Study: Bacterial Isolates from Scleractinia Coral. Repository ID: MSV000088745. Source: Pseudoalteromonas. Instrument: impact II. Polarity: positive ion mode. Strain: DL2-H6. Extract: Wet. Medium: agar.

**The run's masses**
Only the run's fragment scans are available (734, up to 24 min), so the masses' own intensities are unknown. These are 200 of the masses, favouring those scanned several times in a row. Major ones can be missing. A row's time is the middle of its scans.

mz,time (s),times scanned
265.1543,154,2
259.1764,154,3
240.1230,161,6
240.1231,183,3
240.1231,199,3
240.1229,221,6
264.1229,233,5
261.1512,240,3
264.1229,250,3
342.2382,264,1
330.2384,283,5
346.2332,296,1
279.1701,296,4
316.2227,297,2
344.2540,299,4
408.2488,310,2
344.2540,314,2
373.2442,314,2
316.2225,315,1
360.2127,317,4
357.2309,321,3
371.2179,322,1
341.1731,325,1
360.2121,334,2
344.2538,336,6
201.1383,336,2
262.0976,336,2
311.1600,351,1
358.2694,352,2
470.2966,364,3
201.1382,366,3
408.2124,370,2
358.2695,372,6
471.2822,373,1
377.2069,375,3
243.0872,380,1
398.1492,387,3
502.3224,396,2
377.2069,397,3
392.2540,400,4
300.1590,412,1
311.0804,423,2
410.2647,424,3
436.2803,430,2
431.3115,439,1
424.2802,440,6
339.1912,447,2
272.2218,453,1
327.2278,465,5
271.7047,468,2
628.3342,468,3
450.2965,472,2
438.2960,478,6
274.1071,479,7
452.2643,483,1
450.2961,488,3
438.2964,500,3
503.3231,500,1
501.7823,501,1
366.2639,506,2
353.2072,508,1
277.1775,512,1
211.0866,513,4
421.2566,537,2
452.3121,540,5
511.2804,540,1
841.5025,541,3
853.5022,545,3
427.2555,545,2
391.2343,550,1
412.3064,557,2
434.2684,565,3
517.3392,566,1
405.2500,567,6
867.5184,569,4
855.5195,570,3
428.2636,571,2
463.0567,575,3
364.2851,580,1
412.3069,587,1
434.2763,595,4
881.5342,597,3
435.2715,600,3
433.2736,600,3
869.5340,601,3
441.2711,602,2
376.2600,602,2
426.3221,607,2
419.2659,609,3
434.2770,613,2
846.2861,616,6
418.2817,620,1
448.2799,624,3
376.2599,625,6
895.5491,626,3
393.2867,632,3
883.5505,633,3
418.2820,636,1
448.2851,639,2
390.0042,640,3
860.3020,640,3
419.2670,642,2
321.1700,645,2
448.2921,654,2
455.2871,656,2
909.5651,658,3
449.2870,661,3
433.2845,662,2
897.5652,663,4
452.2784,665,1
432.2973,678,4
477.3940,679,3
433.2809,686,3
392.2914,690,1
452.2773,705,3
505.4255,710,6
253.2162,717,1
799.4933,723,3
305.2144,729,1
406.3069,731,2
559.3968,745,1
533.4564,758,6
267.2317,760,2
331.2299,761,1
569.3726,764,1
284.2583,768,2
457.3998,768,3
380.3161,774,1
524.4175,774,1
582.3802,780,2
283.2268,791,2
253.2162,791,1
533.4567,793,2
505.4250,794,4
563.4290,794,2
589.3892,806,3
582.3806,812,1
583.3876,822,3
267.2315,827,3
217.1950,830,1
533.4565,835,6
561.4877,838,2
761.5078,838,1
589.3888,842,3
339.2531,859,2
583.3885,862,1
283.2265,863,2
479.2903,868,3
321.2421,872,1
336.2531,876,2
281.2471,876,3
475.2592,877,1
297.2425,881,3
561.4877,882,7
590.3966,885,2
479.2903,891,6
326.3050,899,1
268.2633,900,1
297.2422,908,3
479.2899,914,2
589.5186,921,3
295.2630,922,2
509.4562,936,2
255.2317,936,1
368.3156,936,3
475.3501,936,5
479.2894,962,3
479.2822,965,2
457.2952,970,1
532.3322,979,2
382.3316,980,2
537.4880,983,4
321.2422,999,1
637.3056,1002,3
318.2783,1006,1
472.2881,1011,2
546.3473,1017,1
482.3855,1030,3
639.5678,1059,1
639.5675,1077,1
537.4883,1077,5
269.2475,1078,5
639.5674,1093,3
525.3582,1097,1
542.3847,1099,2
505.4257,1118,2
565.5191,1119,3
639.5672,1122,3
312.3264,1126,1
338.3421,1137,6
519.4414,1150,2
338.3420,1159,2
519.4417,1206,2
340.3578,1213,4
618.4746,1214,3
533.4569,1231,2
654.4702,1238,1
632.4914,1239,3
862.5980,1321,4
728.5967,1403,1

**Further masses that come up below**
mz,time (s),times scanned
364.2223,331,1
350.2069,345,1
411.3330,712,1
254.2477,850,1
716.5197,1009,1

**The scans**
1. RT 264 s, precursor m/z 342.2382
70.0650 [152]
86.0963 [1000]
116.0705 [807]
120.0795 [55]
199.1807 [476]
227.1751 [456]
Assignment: [M+H]+ of C17H31N3O4; a weak lead is Ile-Ile-Pro, CCC(C)C(N)C(=O)NC(C(=O)N1CCCC1C(=O)O)C(C)CC or something close to it. (p = 0.53). Class: Carboxylic acids and derivatives.
Peak formulas, by exact mass: 70.0650 C4H8N+; 86.0963 C5H12N+; 116.0705 C5H10NO2+; 199.1807 C11H23N2O+; 227.1751 C12H23N2O2+
Possible structures for C17H31N3O4 [M+H]+ (probability): Ile-Ile-Pro, CCC(C)C(N)C(=O)NC(C(=O)N1CCCC1C(=O)O)C(C)CC 0.25; Ile-Leu-Pro, CCC(C)C(N)C(=O)NC(CC(C)C)C(=O)N1CCCC1C(=O)O 0.08; Leu-Ile-Pro, CCC(C)C(NC(=O)C(N)CC(C)C)C(=O)N1CCCC1C(=O)O 0.05; Leu-Leu-Pro, CC(C)CC(N)C(=O)NC(CC(C)C)C(=O)N1CCCC1C(=O)O 0.05; not listed 0.57

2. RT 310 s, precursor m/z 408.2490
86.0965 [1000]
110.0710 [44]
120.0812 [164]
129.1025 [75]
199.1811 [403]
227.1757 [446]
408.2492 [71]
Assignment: [M+H]+ of C21H33N3O5; a weak lead is Ile-Ile-Tyr, CCC(C)C(N)C(=O)NC(C(=O)NC(Cc1ccc(O)cc1)C(=O)O)C(C)CC or something close to it. (p = 0.52). Class: Polypeptides.
Peak formulas, by exact mass: 86.0965 C5H12N+; 110.0710 C5H8N3+; 120.0812 C8H10N+; 129.1025 C6H13N2O+; 199.1811 C11H23N2O+; 227.1757 C12H23N2O2+; 408.2492 C21H34N3O5+ (precursor)
Possible structures for C21H33N3O5 [M+H]+ (probability): Ile-Ile-Tyr, CCC(C)C(N)C(=O)NC(C(=O)NC(Cc1ccc(O)cc1)C(=O)O)C(C)CC 0.14; Ile-Leu-Tyr, CCC(C)C(N)C(=O)NC(CC(C)C)C(=O)NC(Cc1ccc(O)cc1)C(=O)O 0.08; Leu-Leu-Tyr, CC(C)CC(N)C(=O)NC(CC(C)C)C(=O)NC(Cc1ccc(O)cc1)C(=O)O 0.06; Leu-Ile-Tyr, CCC(C)C(NC(=O)C(N)CC(C)C)C(=O)NC(Cc1ccc(O)cc1)C(=O)O 0.06; not listed 0.66

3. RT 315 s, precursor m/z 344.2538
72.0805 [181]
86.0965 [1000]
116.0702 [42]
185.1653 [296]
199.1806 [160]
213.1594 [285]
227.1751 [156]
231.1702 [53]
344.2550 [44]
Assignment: [M+H]+ of C17H33N3O4; a weak lead is Val-Leu-Ile, CCC(C)C(NC(=O)C(CC(C)C)NC(=O)C(N)C(C)C)C(=O)O or something close to it. (p = 0.51). Class: Polypeptides.
Peak formulas, by exact mass: 72.0805 C4H10N+; 86.0965 C5H12N+; 116.0702 C5H10NO2+; 185.1653 C10H21N2O+; 199.1806 C11H23N2O+; 213.1594 C11H21N2O2+; 227.1751 C12H23N2O2+; 231.1702 C11H23N2O3+; 344.2550 C17H34N3O4+ (precursor)

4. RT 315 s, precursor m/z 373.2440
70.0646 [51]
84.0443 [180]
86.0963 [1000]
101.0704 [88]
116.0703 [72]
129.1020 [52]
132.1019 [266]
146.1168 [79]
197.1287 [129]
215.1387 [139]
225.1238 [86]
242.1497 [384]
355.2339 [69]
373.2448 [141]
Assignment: [M+H]+ of C17H32N4O5; a weak lead is Gln-Leu-Ile, CCC(C)C(NC(=O)C(CC(C)C)NC(=O)C(N)CCC(N)=O)C(=O)O or something close to it. (p = 0.51).
Peak formulas, by exact mass: 70.0646 C4H8N+; 84.0443 C4H6NO+; 86.0963 C5H12N+; 101.0704 C4H9N2O+; 116.0703 C5H10NO2+; 129.1020 C6H13N2O+; 132.1019 C6H14NO2+; 146.1168 C7H16NO2+; 197.1287 C10H17N2O2+; 215.1387 C10H19N2O3+; 225.1238 C11H17N2O3+; 242.1497 C11H20N3O3+; 355.2339 C17H31N4O4+ (loss of H2O); 373.2448 C17H33N4O5+ (precursor)

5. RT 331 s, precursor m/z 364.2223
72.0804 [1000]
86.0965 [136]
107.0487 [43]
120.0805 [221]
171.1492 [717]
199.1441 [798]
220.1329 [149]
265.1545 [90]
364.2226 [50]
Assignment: Likely Val-Val-Phe, CC(C)C(N)C(=O)NC(C(=O)NC(Cc1ccccc1)C(=O)O)C(C)C or a close isomer (C19H29N3O4, [M+H]+). (p = 0.75). Class: Polypeptides.
Peak formulas, by exact mass: 72.0804 C4H10N+; 86.0965 C5H12N+; 107.0487 C7H7O+; 120.0805 C8H10N+; 171.1492 C9H19N2O+; 199.1441 C10H19N2O2+; 220.1329 C13H18NO2+; 265.1545 C14H21N2O3+ (loss of C5H9NO); 364.2226 C19H30N3O4+ (precursor)

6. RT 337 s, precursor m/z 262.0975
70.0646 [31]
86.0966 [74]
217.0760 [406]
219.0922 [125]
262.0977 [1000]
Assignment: [M+H]+ of C16H11N3O; best candidate, uncertain: 10H-indolo[3,2-b]quinoline-11-carboxamide, NC(=O)c1c2ccccc2nc2c1[nH]c1ccccc12. (p = 0.63).
Peak formulas, by exact mass: 217.0760 C15H9N2+ (loss of CH3NO); 219.0922 C15H11N2+ (loss of HNCO); 262.0977 C16H12N3O+ (precursor)
Possible structures for C16H11N3O [M+H]+ (probability): 10H-indolo[3,2-b]quinoline-11-carboxamide, NC(=O)c1c2ccccc2nc2c1[nH]c1ccccc12 0.63; not listed 0.37

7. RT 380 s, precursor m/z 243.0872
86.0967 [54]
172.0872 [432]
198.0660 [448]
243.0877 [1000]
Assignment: Likely lumichrome, Cc1cc2nc3[nH]c(=O)[nH]c(=O)c3nc2cc1C or a close isomer (C12H10N4O2, [M+H]+). (p = 0.86). Class: Pteridines and derivatives.
Peak formulas, by exact mass: 172.0872 C10H10N3+ (loss of C2HNO2); 198.0660 C11H8N3O+ (loss of CH3NO); 243.0877 C12H11N4O2+ (precursor)
Possible structures for C12H10N4O2 [M+H]+ (probability): lumichrome, Cc1cc2nc3[nH]c(=O)[nH]c(=O)c3nc2cc1C 0.48; 9,10-dimethylbenzo[g]pteridine-2,4-dione, Cc1cccc2nc3c(=O)[nH]c(=O)nc-3n(C)c12 0.04; not listed 0.48

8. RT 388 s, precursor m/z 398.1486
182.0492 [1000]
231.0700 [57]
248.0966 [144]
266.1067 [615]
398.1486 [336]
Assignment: [M+H]+ of C16H23N5O5S; best candidate, uncertain: 2-Methylthioribosyl-trans-zeatin, CSc1nc(NCC=C(C)CO)c2ncn(C3OC(CO)C(O)C3O)c2n1. (p = 0.70).
Peak formulas, by exact mass: 231.0700 C11H11N4S+; 266.1067 C11H16N5OS+; 398.1486 C16H24N5O5S+ (precursor)
Possible structures for C16H23N5O5S [M+H]+ (probability): 2-Methylthioribosyl-trans-zeatin, CSc1nc(NCC=C(C)CO)c2ncn(C3OC(CO)C(O)C3O)c2n1 0.70; not listed 0.30

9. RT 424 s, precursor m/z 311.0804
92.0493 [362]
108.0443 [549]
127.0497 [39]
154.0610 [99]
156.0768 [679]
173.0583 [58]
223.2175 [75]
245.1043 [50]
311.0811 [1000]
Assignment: Putatively Sulfadimethoxine (C12H14N4O4S, [M+H]+): COc1cc(NS(=O)(=O)c2ccc(N)cc2)nc(OC)n1. Class: Benzenoids > Benzene and substituted derivatives.
Peak formulas, by exact mass: 92.0493 C6H6N+ (*c1ccc(N)cc1); 108.0443 C6H6NO+; 127.0497 C5H7N2O2+; 154.0610 C6H8N3O2+ (*Nc1cc(OC)nc(OC)n1); 156.0768 C6H10N3O2+ (*Nc1cc(OC)nc(OC)n1); 245.1043 C12H13N4O2+ (loss of H2O2S); 311.0811 C12H15N4O4S+ (precursor)

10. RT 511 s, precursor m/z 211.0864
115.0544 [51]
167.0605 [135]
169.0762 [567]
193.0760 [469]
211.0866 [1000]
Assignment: Likely 1-acetyl beta carboline, CC(=O)c1nccc2c1[nH]c1ccccc12 (C13H10N2O, [M+H]+). (p = 0.74).
Peak formulas, by exact mass: 115.0544 C9H7+ (loss of C4H4N2O); 167.0605 C11H7N2+ (loss of C2H4O); 169.0762 C11H9N2+ (loss of C2H2O); 193.0760 C13H9N2+ (loss of H2O); 211.0866 C13H11N2O+ (precursor)
Possible structures for C13H10N2O [M+H]+ (probability): 1-acetyl beta carboline, CC(=O)c1nccc2c1[nH]c1ccccc12 0.74; 1-(3H-benzo[e]benzimidazol-2-yl)ethanone, CC(=O)c1nc2c(ccc3ccccc32)[nH]1 0.05; not listed 0.21

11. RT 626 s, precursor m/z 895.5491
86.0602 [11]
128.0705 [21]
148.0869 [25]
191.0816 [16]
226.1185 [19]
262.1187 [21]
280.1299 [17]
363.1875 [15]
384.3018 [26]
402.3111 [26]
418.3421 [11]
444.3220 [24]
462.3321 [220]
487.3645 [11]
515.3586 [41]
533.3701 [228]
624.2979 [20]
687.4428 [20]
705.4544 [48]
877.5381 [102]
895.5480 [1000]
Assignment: [M+H]+ of C43H74N8O12; a weak lead is Pseudoalteropeptide A, CCCCCCC=CCCCCCCCC(=O)NC(Cc1cnc[nH]1)C(O)CC(O)CC(=O)NC(C)C(=O)NC(CCCN(O)C(C)=O)C(=O)NC(CCCN(O)C(C)=O)C(=O)O or something close to it. (p = 0.63).
Peak formulas, by exact mass: 86.0602 C4H8NO+; 128.0705 C6H10NO2+; 148.0869 C8H10N3+; 191.0816 C10H11N2O2+; 226.1185 C10H16N3O3+; 262.1187 C13H16N3O3+; 384.3018 C24H38N3O+; 402.3111 C24H40N3O2+; 418.3421 C25H44N3O2+; 444.3220 C26H42N3O3+; 877.5381 C43H73N8O11+ (loss of H2O); 895.5480 C43H75N8O12+ (precursor)

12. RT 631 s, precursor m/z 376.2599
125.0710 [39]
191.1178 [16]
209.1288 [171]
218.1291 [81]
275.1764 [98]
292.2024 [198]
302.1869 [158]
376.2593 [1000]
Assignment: [M+H]+ of C21H33N3O3; best candidate, uncertain: CC(C)(C)C(=O)Nc1cc(NC(=O)C(C)(C)C)cc(NC(=O)C(C)(C)C)c1. (p = 0.69). Class: Benzene and substituted derivatives.
Peak formulas, by exact mass: 125.0710 C6H9N2O+; 191.1178 C11H15N2O+; 209.1288 C11H17N2O2+; 218.1291 C12H16N3O+; 275.1764 C16H23N2O2+; 292.2024 C16H26N3O2+ (loss of C5H8O); 302.1869 C17H24N3O2+ (loss of C4H10O); 376.2593 C21H34N3O3+ (precursor)
Possible structures for C21H33N3O3 [M+H]+ (probability): CC(C)(C)C(=O)Nc1cc(NC(=O)C(C)(C)C)cc(NC(=O)C(C)(C)C)c1 0.69; not listed 0.31

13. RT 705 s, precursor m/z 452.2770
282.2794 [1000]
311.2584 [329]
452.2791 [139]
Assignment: Probably LPE 16:1, C21H42NO7P, as [M+H]+. (p = 0.81).
Peak formulas, by exact mass: 282.2794 C18H36NO+; 311.2584 C19H35O3+; 452.2791 C21H43NO7P+ (precursor)

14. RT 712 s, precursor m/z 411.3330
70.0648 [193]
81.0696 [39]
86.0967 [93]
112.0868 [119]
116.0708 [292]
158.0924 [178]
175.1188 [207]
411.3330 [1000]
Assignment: Tentatively the lipid FA 16:1 amide of arginine (C22H42N4O3, [M+H]+). (p = 0.65).
Peak formulas, by exact mass: 70.0648 C4H8N+; 81.0696 C6H9+; 86.0967 C5H12N+; 112.0868 C5H10N3+; 116.0708 C5H10NO2+; 158.0924 C6H12N3O2+; 175.1188 C6H15N4O2+; 411.3330 C22H43N4O3+ (precursor)

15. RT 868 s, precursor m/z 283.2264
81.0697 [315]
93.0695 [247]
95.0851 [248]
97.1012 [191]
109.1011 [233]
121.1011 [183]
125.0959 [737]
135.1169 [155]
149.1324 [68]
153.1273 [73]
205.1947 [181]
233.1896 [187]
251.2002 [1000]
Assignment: Tentatively the lipid FA 16:2;O methyl ester (C17H30O3, [M+H]+). (p = 0.60).
Peak formulas, by exact mass: 81.0697 C6H9+; 93.0695 C7H9+; 95.0851 C7H11+; 97.1012 C7H13+; 109.1011 C8H13+; 121.1011 C9H13+; 125.0959 C8H13O+; 135.1169 C10H15+; 149.1324 C11H17+; 153.1273 C10H17O+; 205.1947 C15H25+ (loss of C2H6O3); 233.1896 C16H25O+; 251.2002 C16H27O2+ (loss of CH4O)

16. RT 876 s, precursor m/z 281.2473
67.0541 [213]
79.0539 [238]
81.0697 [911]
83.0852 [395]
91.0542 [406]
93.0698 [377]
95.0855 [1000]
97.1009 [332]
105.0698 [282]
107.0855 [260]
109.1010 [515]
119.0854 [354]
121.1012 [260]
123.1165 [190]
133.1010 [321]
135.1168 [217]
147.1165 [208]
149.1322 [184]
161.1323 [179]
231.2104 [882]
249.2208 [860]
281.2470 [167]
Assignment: Tentatively the lipid FA 17:2 methyl ester (C18H32O2, [M+H]+). (p = 0.52).
Peak formulas, by exact mass: 67.0541 C5H7+; 79.0539 C6H7+; 81.0697 C6H9+; 83.0852 C6H11+; 91.0542 C7H7+; 93.0698 C7H9+; 95.0855 C7H11+; 97.1009 C7H13+; 105.0698 C8H9+; 107.0855 C8H11+; 109.1010 C8H13+; 119.0854 C9H11+; 121.1012 C9H13+; 123.1165 C9H15+; 133.1010 C10H13+; 135.1168 C10H15+; 147.1165 C11H15+; 149.1322 C11H17+; 231.2104 C17H27+; 249.2208 C17H29O+ (loss of CH4O); 281.2470 C18H33O2+ (precursor)

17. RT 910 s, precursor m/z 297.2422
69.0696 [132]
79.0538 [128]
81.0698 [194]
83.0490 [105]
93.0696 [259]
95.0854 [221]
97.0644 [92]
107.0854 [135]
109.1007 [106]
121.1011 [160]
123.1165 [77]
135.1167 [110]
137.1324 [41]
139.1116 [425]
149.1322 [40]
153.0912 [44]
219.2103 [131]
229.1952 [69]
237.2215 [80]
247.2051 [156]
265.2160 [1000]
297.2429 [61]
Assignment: Tentatively the lipid FA 17:2;O methyl ester (C18H32O3, [M+H]+). (p = 0.77).
Peak formulas, by exact mass: 69.0696 C5H9+; 79.0538 C6H7+; 81.0698 C6H9+; 83.0490 C5H7O+; 93.0696 C7H9+; 95.0854 C7H11+; 97.0644 C6H9O+; 107.0854 C8H11+; 109.1007 C8H13+; 121.1011 C9H13+; 123.1165 C9H15+; 135.1167 C10H15+; 137.1324 C10H17+; 139.1116 C9H15O+; 149.1322 C11H17+; 153.0912 C9H13O2+; 219.2103 C16H27+ (loss of C2H6O3); 229.1952 C17H25+; 237.2215 C16H29O+ (loss of C2H4O2); 247.2051 C17H27O+; 265.2160 C17H29O2+ (loss of CH4O); 297.2429 C18H33O3+ (precursor)

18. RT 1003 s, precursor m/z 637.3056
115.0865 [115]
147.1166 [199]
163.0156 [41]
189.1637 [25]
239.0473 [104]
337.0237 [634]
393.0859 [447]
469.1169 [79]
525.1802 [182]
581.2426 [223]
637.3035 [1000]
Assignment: [M+H]+ of C33H50O8P2; best candidate, uncertain: CC(C)(C)c1ccc(OP2(=O)OCC3(CO2)COP(=O)(Oc2ccc(C(C)(C)C)cc2C(C)(C)C)OC3)c(C(C)(C)C)c1. (p = 0.63).
Peak formulas, by exact mass: 147.1166 C11H15+; 163.0156 C5H8O4P+; 189.1637 C14H21+; 239.0473 C11H12O4P+; 393.0859 C15H23O8P2+; 469.1169 C21H27O8P2+; 525.1802 C25H35O8P2+; 581.2426 C29H43O8P2+ (loss of C4H8); 637.3035 C33H51O8P2+ (precursor)
Possible structures for C33H50O8P2 [M+H]+ (probability): CC(C)(C)c1ccc(OP2(=O)OCC3(CO2)COP(=O)(Oc2ccc(C(C)(C)C)cc2C(C)(C)C)OC3)c(C(C)(C)C)c1 0.63; not listed 0.37

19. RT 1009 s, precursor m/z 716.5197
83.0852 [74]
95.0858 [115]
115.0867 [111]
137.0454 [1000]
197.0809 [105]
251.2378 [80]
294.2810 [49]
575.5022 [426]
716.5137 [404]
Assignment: PE 34:2, C39H74NO8P, [M+H]+; phosphatidylethanolamine by its class-specific fragments. Sum composition; the individual chains are not resolved.
Peak formulas, by exact mass: 83.0852 C6H11+; 95.0858 C7H11+; 197.0809 C10H13O4+; 251.2378 C17H31O+; 575.5022 C37H67O4+; 716.5137 C39H75NO8P+ (precursor)

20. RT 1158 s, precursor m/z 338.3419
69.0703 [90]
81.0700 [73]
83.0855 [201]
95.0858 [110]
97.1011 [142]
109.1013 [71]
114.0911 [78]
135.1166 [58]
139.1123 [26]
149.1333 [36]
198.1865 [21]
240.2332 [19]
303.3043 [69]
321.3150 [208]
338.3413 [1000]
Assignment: C22H43NO, [M+H]+: FA 22:1 amide or an isomer (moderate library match). Compound class: fatty acid amide.
Peak formulas, by exact mass: 69.0703 C5H9+; 81.0700 C6H9+; 83.0855 C6H11+; 95.0858 C7H11+; 97.1011 C7H13+; 109.1013 C8H13+; 114.0911 C6H12NO+; 135.1166 C10H15+; 149.1333 C11H17+; 303.3043 C22H39+ (loss of H2O + NH3); 321.3150 C22H41O+ (loss of NH3); 338.3413 C22H44NO+ (precursor)

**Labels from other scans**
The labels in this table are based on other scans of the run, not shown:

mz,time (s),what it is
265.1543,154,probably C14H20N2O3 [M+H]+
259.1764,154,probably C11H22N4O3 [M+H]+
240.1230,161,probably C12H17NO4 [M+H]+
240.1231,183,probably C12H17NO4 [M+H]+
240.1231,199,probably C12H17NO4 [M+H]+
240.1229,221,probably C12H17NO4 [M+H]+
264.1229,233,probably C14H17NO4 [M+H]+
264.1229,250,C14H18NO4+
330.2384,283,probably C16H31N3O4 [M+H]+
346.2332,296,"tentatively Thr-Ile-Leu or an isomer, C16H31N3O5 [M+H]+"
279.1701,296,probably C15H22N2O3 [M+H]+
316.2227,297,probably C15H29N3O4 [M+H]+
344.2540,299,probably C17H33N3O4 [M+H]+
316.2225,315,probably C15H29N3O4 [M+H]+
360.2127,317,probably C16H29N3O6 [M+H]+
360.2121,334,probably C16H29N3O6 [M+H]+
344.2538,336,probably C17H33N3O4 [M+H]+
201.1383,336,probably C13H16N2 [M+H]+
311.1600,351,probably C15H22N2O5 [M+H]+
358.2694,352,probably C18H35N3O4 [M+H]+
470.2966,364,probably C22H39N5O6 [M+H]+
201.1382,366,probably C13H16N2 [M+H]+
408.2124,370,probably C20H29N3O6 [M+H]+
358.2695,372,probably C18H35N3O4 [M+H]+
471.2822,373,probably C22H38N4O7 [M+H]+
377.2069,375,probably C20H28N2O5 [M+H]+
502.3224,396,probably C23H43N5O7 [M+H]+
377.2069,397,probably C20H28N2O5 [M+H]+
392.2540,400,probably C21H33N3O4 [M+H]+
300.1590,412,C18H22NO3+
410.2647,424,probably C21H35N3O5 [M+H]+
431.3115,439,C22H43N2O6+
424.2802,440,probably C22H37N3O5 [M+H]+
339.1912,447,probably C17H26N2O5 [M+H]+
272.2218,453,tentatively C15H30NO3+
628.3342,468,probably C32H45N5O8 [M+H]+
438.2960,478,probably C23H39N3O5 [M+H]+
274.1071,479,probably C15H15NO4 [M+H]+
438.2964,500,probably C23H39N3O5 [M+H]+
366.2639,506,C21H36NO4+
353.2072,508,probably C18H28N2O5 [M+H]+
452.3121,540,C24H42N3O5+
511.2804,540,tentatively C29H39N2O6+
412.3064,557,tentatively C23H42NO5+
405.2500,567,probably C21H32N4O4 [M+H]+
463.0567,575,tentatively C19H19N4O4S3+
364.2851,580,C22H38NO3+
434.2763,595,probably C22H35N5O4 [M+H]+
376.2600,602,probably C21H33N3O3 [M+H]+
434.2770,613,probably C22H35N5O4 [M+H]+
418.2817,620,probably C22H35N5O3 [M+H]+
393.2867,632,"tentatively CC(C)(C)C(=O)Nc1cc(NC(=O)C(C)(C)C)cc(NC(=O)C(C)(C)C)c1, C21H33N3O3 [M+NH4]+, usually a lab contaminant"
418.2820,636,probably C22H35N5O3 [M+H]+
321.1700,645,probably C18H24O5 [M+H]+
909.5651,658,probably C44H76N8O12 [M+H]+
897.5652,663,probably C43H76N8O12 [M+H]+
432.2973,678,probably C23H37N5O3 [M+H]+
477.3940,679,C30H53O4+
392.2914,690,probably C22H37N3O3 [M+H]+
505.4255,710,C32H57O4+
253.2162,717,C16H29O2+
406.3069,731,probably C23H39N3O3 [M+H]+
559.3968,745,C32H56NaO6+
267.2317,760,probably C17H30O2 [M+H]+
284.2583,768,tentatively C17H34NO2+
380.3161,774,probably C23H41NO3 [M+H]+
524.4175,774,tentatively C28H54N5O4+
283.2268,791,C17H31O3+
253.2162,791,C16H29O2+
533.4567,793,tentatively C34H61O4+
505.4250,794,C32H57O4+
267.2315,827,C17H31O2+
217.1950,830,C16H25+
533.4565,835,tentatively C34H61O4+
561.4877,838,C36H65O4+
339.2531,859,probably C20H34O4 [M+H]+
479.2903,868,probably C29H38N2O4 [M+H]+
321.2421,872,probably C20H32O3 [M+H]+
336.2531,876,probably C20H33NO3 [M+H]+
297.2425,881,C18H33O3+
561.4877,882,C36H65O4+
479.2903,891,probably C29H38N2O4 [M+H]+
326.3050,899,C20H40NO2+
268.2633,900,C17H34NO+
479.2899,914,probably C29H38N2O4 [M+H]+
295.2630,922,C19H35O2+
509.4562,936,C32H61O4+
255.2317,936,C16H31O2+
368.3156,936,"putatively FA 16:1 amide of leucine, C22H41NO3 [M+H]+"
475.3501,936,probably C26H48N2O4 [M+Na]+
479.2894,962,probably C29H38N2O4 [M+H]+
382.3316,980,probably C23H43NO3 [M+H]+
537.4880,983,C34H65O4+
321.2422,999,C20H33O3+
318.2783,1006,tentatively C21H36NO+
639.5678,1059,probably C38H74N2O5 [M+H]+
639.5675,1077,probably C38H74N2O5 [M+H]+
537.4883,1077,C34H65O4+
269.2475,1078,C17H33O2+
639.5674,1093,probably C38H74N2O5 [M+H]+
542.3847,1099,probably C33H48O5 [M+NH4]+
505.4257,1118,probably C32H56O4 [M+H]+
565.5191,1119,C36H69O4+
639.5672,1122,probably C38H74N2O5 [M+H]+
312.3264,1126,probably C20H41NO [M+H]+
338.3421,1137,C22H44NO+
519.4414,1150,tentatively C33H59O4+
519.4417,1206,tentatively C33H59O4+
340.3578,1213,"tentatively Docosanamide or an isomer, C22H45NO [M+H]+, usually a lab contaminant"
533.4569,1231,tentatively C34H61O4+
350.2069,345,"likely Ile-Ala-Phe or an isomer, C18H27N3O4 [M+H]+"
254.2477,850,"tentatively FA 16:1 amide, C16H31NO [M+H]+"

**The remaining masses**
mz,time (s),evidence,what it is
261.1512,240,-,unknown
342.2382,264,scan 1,"tentatively Ile-Ile-Pro or an isomer, C17H31N3O4 [M+H]+"
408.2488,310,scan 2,"tentatively Ile-Ile-Tyr or an isomer, C21H33N3O5 [M+H]+"
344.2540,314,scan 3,"tentatively Val-Leu-Ile or an isomer, C17H33N3O4 [M+H]+"
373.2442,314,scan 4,"tentatively Gln-Leu-Ile or an isomer, C17H32N4O5 [M+H]+"
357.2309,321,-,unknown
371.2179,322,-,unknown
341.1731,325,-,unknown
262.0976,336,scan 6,"tentatively 10H-indolo[3,2-b]quinoline-11-carboxamide, C16H11N3O [M+H]+"
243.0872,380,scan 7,"likely lumichrome or an isomer, C12H10N4O2 [M+H]+"
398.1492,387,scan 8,"tentatively 2-Methylthioribosyl-trans-zeatin, C16H23N5O5S [M+H]+"
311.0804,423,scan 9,"putatively Sulfadimethoxine, C12H14N4O4S [M+H]+, often an added standard"
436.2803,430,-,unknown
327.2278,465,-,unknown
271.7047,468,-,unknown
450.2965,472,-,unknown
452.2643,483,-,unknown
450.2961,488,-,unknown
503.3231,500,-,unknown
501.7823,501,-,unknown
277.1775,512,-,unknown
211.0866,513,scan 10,"likely 1-acetyl beta carboline, C13H10N2O [M+H]+"
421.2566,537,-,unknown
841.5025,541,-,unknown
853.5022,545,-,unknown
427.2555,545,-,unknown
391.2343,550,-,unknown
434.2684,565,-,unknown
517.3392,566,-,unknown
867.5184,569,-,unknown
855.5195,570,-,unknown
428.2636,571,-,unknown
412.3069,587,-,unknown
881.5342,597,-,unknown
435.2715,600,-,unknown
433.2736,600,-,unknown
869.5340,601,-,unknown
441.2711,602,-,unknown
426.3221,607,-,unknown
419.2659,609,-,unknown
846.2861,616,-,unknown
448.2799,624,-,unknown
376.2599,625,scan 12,"tentatively CC(C)(C)C(=O)Nc1cc(NC(=O)C(C)(C)C)cc(NC(=O)C(C)(C)C)c1, C21H33N3O3 [M+H]+, usually a lab contaminant"
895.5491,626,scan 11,"tentatively Pseudoalteropeptide A or an isomer, C43H74N8O12 [M+H]+"
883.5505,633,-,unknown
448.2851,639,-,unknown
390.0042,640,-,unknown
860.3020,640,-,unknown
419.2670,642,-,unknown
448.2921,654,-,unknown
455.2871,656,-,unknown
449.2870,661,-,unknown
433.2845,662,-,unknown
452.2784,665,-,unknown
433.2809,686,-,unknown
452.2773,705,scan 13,"likely LPE 16:1, C21H42NO7P [M+H]+"
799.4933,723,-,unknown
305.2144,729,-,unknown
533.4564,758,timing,probably [2M+H]+ of the molecule that gives 267.2317 (C17H30O2)
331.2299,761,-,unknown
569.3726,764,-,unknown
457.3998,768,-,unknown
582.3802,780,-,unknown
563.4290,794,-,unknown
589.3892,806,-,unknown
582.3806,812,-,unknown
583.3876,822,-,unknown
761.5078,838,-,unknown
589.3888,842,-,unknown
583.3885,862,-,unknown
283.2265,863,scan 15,"tentatively FA 16:2;O methyl ester, C17H30O3 [M+H]+"
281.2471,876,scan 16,"tentatively FA 17:2 methyl ester, C18H32O2 [M+H]+"
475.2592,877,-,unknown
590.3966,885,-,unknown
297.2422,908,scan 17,"tentatively FA 17:2;O methyl ester, C18H32O3 [M+H]+"
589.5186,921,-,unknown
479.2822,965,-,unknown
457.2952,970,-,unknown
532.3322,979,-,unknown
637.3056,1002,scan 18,"tentatively CC(C)(C)c1ccc(OP2(=O)OCC3(CO2)COP(=O)(Oc2ccc(C(C)(C)C)cc2C(C)(C)C)OC3)c(C(C)(C)C)c1, C33H50O8P2 [M+H]+, usually a lab contaminant"
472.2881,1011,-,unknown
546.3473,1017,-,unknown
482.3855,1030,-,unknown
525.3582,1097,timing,probably [M+H]+ of the molecule that gives 542.3847 (C33H48O5)
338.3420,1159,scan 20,"tentatively FA 22:1 amide or an isomer, C22H43NO [M+H]+, usually a lab contaminant"
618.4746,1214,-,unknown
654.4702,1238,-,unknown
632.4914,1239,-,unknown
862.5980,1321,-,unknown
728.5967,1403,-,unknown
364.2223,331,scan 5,"likely Val-Val-Phe or an isomer, C19H29N3O4 [M+H]+"
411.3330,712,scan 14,"tentatively FA 16:1 amide of arginine, C22H42N4O3 [M+H]+"
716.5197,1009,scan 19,"PE 34:2, C39H74NO8P [M+H]+"

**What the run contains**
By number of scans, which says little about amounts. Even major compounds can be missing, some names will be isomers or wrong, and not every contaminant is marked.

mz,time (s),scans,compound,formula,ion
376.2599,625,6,"tentatively CC(C)(C)C(=O)Nc1cc(NC(=O)C(C)(C)C)cc(NC(=O)C(C)(C)C)c1, usually a lab contaminant",C21H33N3O3,[M+H]+
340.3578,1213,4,"tentatively Docosanamide or an isomer, usually a lab contaminant",C22H45NO,[M+H]+
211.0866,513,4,likely 1-acetyl beta carboline,C13H10N2O,[M+H]+
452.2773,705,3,likely LPE 16:1,C21H42NO7P,[M+H]+
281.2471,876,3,tentatively FA 17:2 methyl ester,C18H32O2,[M+H]+
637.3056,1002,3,"tentatively CC(C)(C)c1ccc(OP2(=O)OCC3(CO2)COP(=O)(Oc2ccc(C(C)(C)C)cc2C(C)(C)C)OC3)c(C(C)(C)C)c1, usually a lab contaminant",C33H50O8P2,[M+H]+
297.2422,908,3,tentatively FA 17:2;O methyl ester,C18H32O3,[M+H]+
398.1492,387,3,tentatively 2-Methylthioribosyl-trans-zeatin,C16H23N5O5S,[M+H]+
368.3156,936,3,putatively FA 16:1 amide of leucine,C22H41NO3,[M+H]+
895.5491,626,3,tentatively Pseudoalteropeptide A or an isomer,C43H74N8O12,[M+H]+
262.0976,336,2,"tentatively 10H-indolo[3,2-b]quinoline-11-carboxamide",C16H11N3O,[M+H]+
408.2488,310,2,tentatively Ile-Ile-Tyr or an isomer,C21H33N3O5,[M+H]+
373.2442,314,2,tentatively Gln-Leu-Ile or an isomer,C17H32N4O5,[M+H]+
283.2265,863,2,tentatively FA 16:2;O methyl ester,C17H30O3,[M+H]+
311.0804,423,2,"putatively Sulfadimethoxine, often an added standard",C12H14N4O4S,[M+H]+
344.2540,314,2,tentatively Val-Leu-Ile or an isomer,C17H33N3O4,[M+H]+
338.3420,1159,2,"tentatively FA 22:1 amide or an isomer, usually a lab contaminant",C22H43NO,[M+H]+
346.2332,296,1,tentatively Thr-Ile-Leu or an isomer,C16H31N3O5,[M+H]+
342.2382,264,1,tentatively Ile-Ile-Pro or an isomer,C17H31N3O4,[M+H]+
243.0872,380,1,likely lumichrome or an isomer,C12H10N4O2,[M+H]+
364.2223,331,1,likely Val-Val-Phe or an isomer,C19H29N3O4,[M+H]+
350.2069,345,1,likely Ile-Ala-Phe or an isomer,C18H27N3O4,[M+H]+
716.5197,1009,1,PE 34:2,C39H74NO8P,[M+H]+
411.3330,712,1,tentatively FA 16:1 amide of arginine,C22H42N4O3,[M+H]+
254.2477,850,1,tentatively FA 16:1 amide,C16H31NO,[M+H]+